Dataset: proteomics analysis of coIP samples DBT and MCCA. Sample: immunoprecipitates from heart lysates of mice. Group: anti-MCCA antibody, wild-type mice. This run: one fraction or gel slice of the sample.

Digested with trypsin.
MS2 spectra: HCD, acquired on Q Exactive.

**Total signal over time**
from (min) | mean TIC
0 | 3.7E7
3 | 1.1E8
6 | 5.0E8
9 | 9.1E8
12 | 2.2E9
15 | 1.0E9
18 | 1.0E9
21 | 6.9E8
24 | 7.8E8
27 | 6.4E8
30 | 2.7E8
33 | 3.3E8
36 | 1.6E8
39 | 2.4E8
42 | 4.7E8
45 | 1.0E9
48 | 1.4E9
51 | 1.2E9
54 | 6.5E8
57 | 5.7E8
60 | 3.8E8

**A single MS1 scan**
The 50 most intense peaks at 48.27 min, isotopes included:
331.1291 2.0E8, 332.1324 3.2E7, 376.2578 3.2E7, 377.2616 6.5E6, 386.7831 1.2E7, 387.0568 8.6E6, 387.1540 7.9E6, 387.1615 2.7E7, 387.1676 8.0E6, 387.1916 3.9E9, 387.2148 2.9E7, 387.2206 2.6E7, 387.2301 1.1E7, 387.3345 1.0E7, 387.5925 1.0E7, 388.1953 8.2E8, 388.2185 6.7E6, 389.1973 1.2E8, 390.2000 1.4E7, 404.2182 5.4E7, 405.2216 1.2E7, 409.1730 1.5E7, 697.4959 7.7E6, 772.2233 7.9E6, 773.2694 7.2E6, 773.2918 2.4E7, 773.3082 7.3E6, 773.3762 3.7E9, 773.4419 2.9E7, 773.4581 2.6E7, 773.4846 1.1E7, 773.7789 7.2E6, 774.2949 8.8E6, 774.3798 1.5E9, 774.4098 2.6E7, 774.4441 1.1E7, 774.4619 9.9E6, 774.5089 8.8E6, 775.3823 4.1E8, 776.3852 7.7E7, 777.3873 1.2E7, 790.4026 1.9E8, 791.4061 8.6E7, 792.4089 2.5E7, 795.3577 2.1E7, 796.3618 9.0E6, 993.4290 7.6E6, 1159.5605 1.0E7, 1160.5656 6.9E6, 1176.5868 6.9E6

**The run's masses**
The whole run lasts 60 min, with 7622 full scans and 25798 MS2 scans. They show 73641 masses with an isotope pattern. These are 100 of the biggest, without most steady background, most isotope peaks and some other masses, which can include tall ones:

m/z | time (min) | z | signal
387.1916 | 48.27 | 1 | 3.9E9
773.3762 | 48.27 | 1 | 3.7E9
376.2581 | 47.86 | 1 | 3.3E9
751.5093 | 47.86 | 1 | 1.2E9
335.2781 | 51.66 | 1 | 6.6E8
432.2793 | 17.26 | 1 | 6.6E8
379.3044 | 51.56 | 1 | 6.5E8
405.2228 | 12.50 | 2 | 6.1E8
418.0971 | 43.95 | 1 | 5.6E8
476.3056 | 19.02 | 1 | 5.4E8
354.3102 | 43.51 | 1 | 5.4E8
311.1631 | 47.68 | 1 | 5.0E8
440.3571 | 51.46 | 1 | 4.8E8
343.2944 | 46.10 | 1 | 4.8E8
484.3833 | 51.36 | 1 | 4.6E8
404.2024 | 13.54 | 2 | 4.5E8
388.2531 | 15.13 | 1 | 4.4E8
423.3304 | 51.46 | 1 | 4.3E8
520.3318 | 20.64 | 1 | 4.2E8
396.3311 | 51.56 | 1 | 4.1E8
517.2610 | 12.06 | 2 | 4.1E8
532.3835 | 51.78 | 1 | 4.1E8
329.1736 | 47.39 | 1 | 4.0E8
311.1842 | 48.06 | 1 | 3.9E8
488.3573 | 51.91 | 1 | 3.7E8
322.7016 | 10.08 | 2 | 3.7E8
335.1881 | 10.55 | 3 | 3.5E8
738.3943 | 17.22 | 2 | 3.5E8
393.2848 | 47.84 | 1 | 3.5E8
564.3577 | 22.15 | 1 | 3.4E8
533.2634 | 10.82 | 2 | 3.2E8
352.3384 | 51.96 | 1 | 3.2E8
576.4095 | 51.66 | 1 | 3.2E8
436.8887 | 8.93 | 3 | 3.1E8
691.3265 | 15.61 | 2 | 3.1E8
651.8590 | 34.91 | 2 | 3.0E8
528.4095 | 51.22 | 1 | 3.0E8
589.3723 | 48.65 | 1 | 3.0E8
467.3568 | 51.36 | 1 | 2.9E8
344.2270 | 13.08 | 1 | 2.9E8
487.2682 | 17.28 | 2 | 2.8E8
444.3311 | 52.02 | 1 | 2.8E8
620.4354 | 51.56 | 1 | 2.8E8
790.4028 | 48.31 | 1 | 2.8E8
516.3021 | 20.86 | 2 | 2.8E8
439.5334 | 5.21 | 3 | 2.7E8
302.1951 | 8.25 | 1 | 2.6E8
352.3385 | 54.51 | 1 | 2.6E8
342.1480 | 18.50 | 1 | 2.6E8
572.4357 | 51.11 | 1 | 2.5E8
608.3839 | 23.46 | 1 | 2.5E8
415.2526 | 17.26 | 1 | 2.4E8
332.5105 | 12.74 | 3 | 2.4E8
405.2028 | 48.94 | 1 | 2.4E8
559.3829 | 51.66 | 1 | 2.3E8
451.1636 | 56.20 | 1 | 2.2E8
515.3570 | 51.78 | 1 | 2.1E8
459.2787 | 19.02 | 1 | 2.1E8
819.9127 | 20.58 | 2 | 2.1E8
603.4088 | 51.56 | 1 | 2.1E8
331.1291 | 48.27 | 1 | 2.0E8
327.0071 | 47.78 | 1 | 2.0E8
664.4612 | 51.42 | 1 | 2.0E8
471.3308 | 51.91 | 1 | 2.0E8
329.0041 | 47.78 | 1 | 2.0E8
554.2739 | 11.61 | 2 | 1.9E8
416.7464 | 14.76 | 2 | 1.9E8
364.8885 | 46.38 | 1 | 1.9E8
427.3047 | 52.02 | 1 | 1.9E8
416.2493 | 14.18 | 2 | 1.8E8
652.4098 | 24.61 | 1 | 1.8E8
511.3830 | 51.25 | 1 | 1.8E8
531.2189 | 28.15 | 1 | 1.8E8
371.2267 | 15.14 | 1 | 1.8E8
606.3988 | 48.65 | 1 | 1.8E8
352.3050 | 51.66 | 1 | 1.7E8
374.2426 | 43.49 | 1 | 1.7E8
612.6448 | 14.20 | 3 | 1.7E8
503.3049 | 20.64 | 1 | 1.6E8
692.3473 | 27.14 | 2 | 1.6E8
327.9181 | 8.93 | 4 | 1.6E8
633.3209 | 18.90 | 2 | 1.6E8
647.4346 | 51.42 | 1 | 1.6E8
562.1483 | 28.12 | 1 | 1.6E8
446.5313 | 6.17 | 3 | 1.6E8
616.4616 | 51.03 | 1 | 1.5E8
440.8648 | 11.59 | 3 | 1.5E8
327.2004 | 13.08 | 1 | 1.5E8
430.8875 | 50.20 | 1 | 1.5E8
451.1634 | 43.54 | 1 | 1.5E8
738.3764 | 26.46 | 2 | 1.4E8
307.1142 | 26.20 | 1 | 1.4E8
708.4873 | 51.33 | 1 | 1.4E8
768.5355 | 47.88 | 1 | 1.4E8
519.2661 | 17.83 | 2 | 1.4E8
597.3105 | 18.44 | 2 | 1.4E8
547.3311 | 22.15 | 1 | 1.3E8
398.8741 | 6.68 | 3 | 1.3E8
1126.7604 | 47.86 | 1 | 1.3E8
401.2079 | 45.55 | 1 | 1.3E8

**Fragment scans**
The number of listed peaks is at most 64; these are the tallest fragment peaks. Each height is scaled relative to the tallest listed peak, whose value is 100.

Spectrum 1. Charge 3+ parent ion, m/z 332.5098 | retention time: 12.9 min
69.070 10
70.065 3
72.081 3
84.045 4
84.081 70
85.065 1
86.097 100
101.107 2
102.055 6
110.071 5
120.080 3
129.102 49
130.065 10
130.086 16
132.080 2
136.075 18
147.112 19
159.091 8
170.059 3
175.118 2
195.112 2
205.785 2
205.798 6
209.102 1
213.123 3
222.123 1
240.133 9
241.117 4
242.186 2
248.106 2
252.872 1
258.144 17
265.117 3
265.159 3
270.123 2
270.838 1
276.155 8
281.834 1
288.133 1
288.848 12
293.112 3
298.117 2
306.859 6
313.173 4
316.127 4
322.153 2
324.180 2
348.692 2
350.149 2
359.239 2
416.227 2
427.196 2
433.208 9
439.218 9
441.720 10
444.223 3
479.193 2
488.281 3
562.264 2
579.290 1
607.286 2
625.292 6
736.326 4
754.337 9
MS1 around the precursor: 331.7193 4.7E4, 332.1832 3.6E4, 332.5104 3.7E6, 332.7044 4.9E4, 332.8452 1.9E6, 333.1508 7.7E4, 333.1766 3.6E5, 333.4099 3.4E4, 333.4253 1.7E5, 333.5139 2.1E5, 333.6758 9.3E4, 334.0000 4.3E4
Call: IKEWYEK
Match confidence: almost certain, 99%
Protein: Keratin, type I cytoskeletal 10 (KRT10, P13645, Homo sapiens) (or a close relative), a common contaminant
Peaks accounted for: 84.045 = immonium E-H2O, 84.081 = immonium K-NH3, 86.097 = immonium L/I, 101.107 = immonium K, 102.055 = immonium E, 129.102 = y1-H2O, 130.086 = y1-NH3, 136.075 = immonium Y, 147.112 = y1, 159.091 = immonium W, 209.102 = y4 3+, 242.186 = b2, 258.144 = y2-H2O, 265.117 = YE-CO internal, 276.155 = y2, 288.133 = EW-CO internal, 293.112 = YE internal, 298.117 = EW-H2O internal, 316.127 = EW internal, 322.153 = WY-CO internal, 350.149 = WY internal, 433.208 = y6-NH3 2+, 439.218 = y3, 441.720 = y6 2+, 444.223 = KEW internal, 479.193 = EWY internal, 607.286 = y4-H2O, 625.292 = y4, 736.326 = y5-H2O, 754.337 = y5

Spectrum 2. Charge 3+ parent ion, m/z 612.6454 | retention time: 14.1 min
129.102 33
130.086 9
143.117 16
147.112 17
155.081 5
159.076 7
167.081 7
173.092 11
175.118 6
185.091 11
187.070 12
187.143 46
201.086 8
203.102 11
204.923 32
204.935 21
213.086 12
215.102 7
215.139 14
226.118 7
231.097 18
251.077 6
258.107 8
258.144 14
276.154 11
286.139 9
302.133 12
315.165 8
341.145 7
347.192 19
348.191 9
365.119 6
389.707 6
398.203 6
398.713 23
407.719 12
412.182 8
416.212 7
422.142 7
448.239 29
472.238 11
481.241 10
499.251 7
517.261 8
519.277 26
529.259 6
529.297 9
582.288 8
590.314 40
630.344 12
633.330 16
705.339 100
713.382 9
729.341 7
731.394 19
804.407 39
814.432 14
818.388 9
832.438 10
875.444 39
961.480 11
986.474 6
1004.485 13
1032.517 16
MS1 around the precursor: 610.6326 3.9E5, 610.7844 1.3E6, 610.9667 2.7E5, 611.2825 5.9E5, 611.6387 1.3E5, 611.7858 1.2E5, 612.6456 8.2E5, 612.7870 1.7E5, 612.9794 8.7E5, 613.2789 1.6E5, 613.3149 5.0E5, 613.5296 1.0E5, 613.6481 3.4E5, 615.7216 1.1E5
Call: TLKGETTTEAVDAATAEK
Match confidence: almost certain, 99%
Protein: Immunoglobulin G-binding protein G (spg, P06654, Streptococcus sp.), a common contaminant
Peaks accounted for: 129.102 = y1-H2O, 130.086 = y1-NH3, 147.112 = y1, 155.081 = AT-H2O internal, 159.076 = GE-CO internal, 173.092 = AT internal, 185.091 = TT-H2O internal, 187.070 = GE internal, 187.143 = a2, 201.086 = EA internal, 203.102 = TT internal, 213.086 = ET-H2O internal, 215.102 = VD internal, 215.139 = b2, 231.097 = ET internal, 258.107 = DAA internal, 258.144 = y2-H2O, 276.154 = y2, 286.139 = AVD internal, 302.133 = TEA internal, 315.165 = KGE internal, 347.192 = y3, 407.719 = b8-H2O 2+, 416.212 = KGET internal, 448.239 = y4, 472.238 = b9-H2O 2+, 481.241 = b9 2+, 519.277 = y5, 529.297 = b5, 590.314 = y6, 630.344 = b6, 705.339 = y7, 713.382 = b7-H2O, 731.394 = b7, 804.407 = y8, 814.432 = b8-H2O, 832.438 = b8, 875.444 = y9, 961.480 = b9, 986.474 = y10-H2O, 1004.485 = y10, 1032.517 = b10

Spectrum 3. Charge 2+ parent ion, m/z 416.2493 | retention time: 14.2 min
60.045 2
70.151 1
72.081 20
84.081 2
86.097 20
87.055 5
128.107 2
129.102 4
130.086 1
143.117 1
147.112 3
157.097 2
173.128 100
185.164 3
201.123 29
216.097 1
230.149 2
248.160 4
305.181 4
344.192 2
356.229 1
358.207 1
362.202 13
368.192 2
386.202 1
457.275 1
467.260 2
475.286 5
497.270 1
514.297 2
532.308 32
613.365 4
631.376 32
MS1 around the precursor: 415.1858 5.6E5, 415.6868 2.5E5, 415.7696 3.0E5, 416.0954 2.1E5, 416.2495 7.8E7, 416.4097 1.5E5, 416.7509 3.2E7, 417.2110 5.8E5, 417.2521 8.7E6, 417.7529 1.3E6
Call: SLVGLGGTK
Match confidence: almost certain, 99%
Protein: Keratin, type II cytoskeletal 2 epidermal (KRT2, P35908, Homo sapiens) (or a close relative), a common contaminant
Peaks accounted for: 60.045 = a1, 72.081 = immonium V, 84.081 = immonium K-NH3, 86.097 = immonium L/I, 129.102 = y1-H2O, 130.086 = y1-NH3, 147.112 = y1, 157.097 = VG internal, 173.128 = a2, 201.123 = b2, 216.097 = GGT internal, 230.149 = y2-H2O, 248.160 = y2, 305.181 = y3, 344.192 = y4-H2O, 362.202 = y4, 457.275 = y5-H2O, 475.286 = y5, 514.297 = y6-H2O, 532.308 = y6, 613.365 = y7-H2O, 631.376 = y7

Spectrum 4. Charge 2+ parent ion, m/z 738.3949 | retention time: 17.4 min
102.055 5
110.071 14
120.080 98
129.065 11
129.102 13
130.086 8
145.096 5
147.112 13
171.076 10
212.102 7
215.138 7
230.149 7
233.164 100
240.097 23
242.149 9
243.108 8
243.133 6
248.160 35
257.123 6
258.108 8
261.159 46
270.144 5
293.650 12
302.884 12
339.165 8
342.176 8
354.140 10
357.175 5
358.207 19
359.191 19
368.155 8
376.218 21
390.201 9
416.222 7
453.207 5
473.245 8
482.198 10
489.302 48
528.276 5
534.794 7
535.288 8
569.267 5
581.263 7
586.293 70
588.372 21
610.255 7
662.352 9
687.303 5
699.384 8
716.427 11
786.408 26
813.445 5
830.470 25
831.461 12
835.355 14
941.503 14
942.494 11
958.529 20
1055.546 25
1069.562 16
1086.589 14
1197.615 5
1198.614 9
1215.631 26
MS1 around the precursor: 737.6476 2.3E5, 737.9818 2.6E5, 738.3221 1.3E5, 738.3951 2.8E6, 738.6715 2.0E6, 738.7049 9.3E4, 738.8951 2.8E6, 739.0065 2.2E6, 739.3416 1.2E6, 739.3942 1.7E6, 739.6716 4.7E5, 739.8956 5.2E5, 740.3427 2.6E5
Call: FLEQQNQVLQTK
Match confidence: almost certain, 99%
Protein: Keratin, type II cytoskeletal 1 (KRT1, P04264, Homo sapiens) (or a close relative), a common contaminant
Peaks accounted for: 102.055 = immonium E, 120.080 = immonium F, 129.102 = y1-H2O, 130.086 = y1-NH3, 147.112 = y1, 215.138 = LE-CO internal, 230.149 = y2-H2O, 233.164 = a2, 240.097 = EQ-H2O internal, 242.149 = LQ internal, 243.108 = QN internal, 243.133 = LE internal, 248.160 = y2, 257.123 = QQ internal, 258.108 = EQ internal, 261.159 = b2, 342.176 = NQV internal, 358.207 = y3-H2O, 359.191 = y3-NH3, 376.218 = y3, 390.201 = b3, 489.302 = y4, 534.794 = y9-H2O 2+, 535.288 = y9-NH3 2+, 588.372 = y5, 716.427 = y6, 813.445 = y7-NH3, 830.470 = y7, 941.503 = y8-NH3, 958.529 = y8, 1069.562 = y9-NH3, 1086.589 = y9, 1197.615 = y10-H2O, 1198.614 = y10-NH3, 1215.631 = y10

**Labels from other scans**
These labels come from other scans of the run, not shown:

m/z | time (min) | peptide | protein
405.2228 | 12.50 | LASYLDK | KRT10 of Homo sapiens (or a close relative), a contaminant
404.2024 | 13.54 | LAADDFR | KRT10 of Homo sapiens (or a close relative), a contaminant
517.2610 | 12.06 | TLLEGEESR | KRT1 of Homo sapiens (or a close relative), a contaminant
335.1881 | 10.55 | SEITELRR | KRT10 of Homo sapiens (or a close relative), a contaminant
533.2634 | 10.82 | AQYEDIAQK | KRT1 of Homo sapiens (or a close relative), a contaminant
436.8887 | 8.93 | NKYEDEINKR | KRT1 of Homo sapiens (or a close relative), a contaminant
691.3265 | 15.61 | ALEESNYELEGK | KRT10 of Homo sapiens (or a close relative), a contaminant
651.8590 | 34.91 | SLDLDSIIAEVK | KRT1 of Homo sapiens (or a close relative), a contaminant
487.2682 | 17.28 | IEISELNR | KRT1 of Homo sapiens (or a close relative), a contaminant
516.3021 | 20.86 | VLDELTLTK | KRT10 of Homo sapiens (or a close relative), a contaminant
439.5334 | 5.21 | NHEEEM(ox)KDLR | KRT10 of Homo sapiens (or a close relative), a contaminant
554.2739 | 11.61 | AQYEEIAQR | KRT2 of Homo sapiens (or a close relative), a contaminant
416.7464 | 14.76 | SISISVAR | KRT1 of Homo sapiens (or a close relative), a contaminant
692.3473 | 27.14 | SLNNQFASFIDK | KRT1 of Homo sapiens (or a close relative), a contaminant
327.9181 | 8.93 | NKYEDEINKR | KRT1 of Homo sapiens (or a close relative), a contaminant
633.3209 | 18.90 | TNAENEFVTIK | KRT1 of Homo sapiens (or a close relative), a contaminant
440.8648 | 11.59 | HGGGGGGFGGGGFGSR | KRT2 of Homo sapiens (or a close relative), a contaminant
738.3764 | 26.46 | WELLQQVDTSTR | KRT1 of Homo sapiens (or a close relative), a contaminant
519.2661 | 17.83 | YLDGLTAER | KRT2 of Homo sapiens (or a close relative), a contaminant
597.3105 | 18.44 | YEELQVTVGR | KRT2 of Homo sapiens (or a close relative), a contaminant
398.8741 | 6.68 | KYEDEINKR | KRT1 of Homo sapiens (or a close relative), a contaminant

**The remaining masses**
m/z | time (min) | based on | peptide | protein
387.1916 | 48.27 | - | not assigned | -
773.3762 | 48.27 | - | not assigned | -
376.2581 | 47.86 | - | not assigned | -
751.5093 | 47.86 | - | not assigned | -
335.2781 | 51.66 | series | probably a PEG-type polymer or detergent, one of a series 44.026 Da apart in neutral mass | -
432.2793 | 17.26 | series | probably a PEG-type polymer or detergent, one of a series 44.026 Da apart in neutral mass | -
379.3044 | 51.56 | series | probably a PEG-type polymer or detergent, one of a series 44.026 Da apart in neutral mass | -
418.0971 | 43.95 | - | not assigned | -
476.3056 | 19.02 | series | probably a PEG-type polymer or detergent, one of a series 44.026 Da apart in neutral mass | -
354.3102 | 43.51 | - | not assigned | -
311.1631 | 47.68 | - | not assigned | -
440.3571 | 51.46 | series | probably a PEG-type polymer or detergent, one of a series 44.026 Da apart in neutral mass | -
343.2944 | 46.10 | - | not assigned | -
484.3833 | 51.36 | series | probably a PEG-type polymer or detergent, one of a series 44.026 Da apart in neutral mass | -
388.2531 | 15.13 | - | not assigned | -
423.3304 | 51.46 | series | probably a PEG-type polymer or detergent, one of a series 44.026 Da apart in neutral mass | -
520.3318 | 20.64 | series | probably a PEG-type polymer or detergent, one of a series 44.026 Da apart in neutral mass | -
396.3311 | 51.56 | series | probably a PEG-type polymer or detergent, one of a series 44.026 Da apart in neutral mass | -
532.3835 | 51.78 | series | probably a PEG-type polymer or detergent, one of a series 44.026 Da apart in neutral mass | -
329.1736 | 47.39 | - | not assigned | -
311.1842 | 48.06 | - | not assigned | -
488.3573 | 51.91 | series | probably a PEG-type polymer or detergent, one of a series 44.026 Da apart in neutral mass | -
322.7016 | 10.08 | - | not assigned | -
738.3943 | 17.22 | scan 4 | FLEQQNQVLQTK | KRT1 of Homo sapiens (or a close relative), a contaminant
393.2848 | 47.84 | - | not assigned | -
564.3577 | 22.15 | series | probably a PEG-type polymer or detergent, one of a series 44.026 Da apart in neutral mass | -
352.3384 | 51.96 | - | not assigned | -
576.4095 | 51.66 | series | probably a PEG-type polymer or detergent, one of a series 44.026 Da apart in neutral mass | -
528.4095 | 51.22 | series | probably a PEG-type polymer or detergent, one of a series 44.026 Da apart in neutral mass | -
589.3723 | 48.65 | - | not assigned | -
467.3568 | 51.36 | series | probably a PEG-type polymer or detergent, one of a series 44.026 Da apart in neutral mass | -
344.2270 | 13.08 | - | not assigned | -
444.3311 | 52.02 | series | probably a PEG-type polymer or detergent, one of a series 44.026 Da apart in neutral mass | -
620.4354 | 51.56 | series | probably a PEG-type polymer or detergent, one of a series 44.026 Da apart in neutral mass | -
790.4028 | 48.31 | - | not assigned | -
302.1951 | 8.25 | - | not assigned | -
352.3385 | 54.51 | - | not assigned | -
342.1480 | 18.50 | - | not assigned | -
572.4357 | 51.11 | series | probably a PEG-type polymer or detergent, one of a series 44.026 Da apart in neutral mass | -
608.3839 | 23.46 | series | probably a PEG-type polymer or detergent, one of a series 44.026 Da apart in neutral mass | -
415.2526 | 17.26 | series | probably a PEG-type polymer or detergent, one of a series 44.026 Da apart in neutral mass | -
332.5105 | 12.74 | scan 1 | IKEWYEK | KRT10 of Homo sapiens (or a close relative), a contaminant
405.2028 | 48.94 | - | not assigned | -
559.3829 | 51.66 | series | probably a PEG-type polymer or detergent, one of a series 44.026 Da apart in neutral mass | -
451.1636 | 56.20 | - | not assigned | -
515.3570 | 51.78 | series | probably a PEG-type polymer or detergent, one of a series 44.026 Da apart in neutral mass | -
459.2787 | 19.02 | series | probably a PEG-type polymer or detergent, one of a series 44.026 Da apart in neutral mass | -
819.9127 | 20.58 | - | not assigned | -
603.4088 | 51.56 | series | probably a PEG-type polymer or detergent, one of a series 44.026 Da apart in neutral mass | -
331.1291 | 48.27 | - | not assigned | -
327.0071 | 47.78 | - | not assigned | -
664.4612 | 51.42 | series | probably a PEG-type polymer or detergent, one of a series 44.026 Da apart in neutral mass | -
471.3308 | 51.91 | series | probably a PEG-type polymer or detergent, one of a series 44.026 Da apart in neutral mass | -
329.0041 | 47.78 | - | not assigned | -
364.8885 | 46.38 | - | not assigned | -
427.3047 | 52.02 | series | probably a PEG-type polymer or detergent, one of a series 44.026 Da apart in neutral mass | -
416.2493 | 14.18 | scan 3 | SLVGLGGTK | KRT2 of Homo sapiens (or a close relative), a contaminant
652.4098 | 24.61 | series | probably a PEG-type polymer or detergent, one of a series 44.026 Da apart in neutral mass | -
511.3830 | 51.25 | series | probably a PEG-type polymer or detergent, one of a series 44.026 Da apart in neutral mass | -
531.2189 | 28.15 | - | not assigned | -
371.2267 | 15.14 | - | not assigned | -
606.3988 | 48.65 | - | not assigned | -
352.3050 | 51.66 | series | probably a PEG-type polymer or detergent, one of a series 44.026 Da apart in neutral mass | -
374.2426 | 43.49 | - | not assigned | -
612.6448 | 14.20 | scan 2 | TLKGETTTEAVDAATAEK | spg of Streptococcus sp., a contaminant
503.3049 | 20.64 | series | probably a PEG-type polymer or detergent, one of a series 44.026 Da apart in neutral mass | -
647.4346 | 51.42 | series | probably a PEG-type polymer or detergent, one of a series 44.026 Da apart in neutral mass | -
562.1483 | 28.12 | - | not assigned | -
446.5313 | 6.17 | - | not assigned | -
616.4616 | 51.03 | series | probably a PEG-type polymer or detergent, one of a series 44.026 Da apart in neutral mass | -
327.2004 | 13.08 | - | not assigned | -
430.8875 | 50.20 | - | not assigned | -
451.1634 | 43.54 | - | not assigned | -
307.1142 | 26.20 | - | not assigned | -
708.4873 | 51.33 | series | probably a PEG-type polymer or detergent, one of a series 44.026 Da apart in neutral mass | -
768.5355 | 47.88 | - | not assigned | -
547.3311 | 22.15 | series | probably a PEG-type polymer or detergent, one of a series 44.026 Da apart in neutral mass | -
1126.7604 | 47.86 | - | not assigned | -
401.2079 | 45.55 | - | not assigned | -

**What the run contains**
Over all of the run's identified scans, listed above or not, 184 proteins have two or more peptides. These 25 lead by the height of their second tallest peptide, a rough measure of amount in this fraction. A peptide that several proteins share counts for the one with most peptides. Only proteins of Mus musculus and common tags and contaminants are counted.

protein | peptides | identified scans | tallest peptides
Keratin, type I cytoskeletal 10 (KRT10, P13645, Homo sapiens), a common contaminant | 60 | 199 | 6.1E8 4.5E8 3.7E8
Keratin, type II cytoskeletal 1 (KRT1, P04264, Homo sapiens), a common contaminant | 71 | 280 | 4.1E8 3.8E8 3.5E8
Keratin, type II cytoskeletal 2 epidermal (KRT2, P35908, Homo sapiens), a common contaminant | 63 | 158 | 2.8E8 1.9E8 1.8E8
Myosin-6 (Myh6, Q02566) | 172 | 532 | 1.1E8 1.0E8 9.8E7
Immunoglobulin G-binding protein G (spg, P06654, Streptococcus sp.), a common contaminant | 22 | 57 | 1.7E8 8.0E7 3.4E7
Albumin (ALB, P02769, Bos taurus), a common contaminant | 47 | 121 | 9.3E7 7.9E7 7.2E7
Keratin, type I cytoskeletal 9 (KRT9, P35527, Homo sapiens), a common contaminant | 38 | 95 | 1.1E8 5.2E7 4.9E7
Titin (Ttn, A2ASS6) | 1340 | 2025 | 4.3E7 4.2E7 3.9E7
Trypsin (P00761, Sus scrofa), a common contaminant | 8 | 40 | 2.9E9 3.4E7 9.4E6
ADP/ATP translocase 1 (Slc25a4, P48962) | 18 | 22 | 3.3E7 2.6E7 1.7E7
Keratin, type II cytoskeletal 5 (KRT5, P13647, Homo sapiens), a common contaminant | 23 | 30 | 2.8E7 2.5E7 1.9E7
Myosin-9 (Myh9, Q8VDD5) | 118 | 199 | 2.6E7 2.2E7 2.0E7
Methylcrotonoyl-CoA carboxylase subunit alpha, mitochondrial (Mccc1, Q99MR8) | 37 | 89 | 3.2E7 2.2E7 2.1E7
Keratin, type I cytoskeletal 14 (KRT14, P02533, Homo sapiens), a common contaminant | 28 | 46 | 2.2E7 2.1E7 1.7E7
Beta-casein (CSN2, P02666, Bos taurus), a common contaminant | 3 | 4 | 2.8E7 1.9E7 2.5E6
Keratin, type II cytoskeletal 6A (KRT6A, P02538, Homo sapiens), a common contaminant | 22 | 33 | 2.0E7 1.6E7 1.2E7
Hornerin (HRNR, Q86YZ3, Homo sapiens), a common contaminant | 13 | 19 | 2.4E7 1.4E7 3.5E6
Spectrin alpha chain, non-erythrocytic 1 (Sptan1, P16546) | 123 | 173 | 1.8E7 1.2E7 1.1E7
Alpha-S1-casein (CSN1S1, P02662, Bos taurus), a common contaminant | 6 | 14 | 1.7E7 1.2E7 6.0E6
Plectin (Plec, Q9QXS1) | 228 | 284 | 2.1E7 1.1E7 1.1E7
Basement membrane-specific heparan sulfate proteoglycan core protein (Hspg2, Q05793) | 90 | 127 | 1.7E7 1.1E7 9.2E6
Sarcoplasmic/endoplasmic reticulum calcium ATPase 2 (Atp2a2, O55143) | 42 | 66 | 1.4E7 1.1E7 1.1E7
Desmoplakin (Dsp, E9Q557) | 135 | 164 | 1.0E7 9.8E6 9.6E6
ATP synthase F(1) complex subunit alpha, mitochondrial (Atp5f1a, Q03265) | 23 | 28 | 1.3E7 9.8E6 9.4E6
Collagen alpha-1(IV) chain (Col4a1, P02463) | 7 | 11 | 1.0E7 9.6E6 8.0E6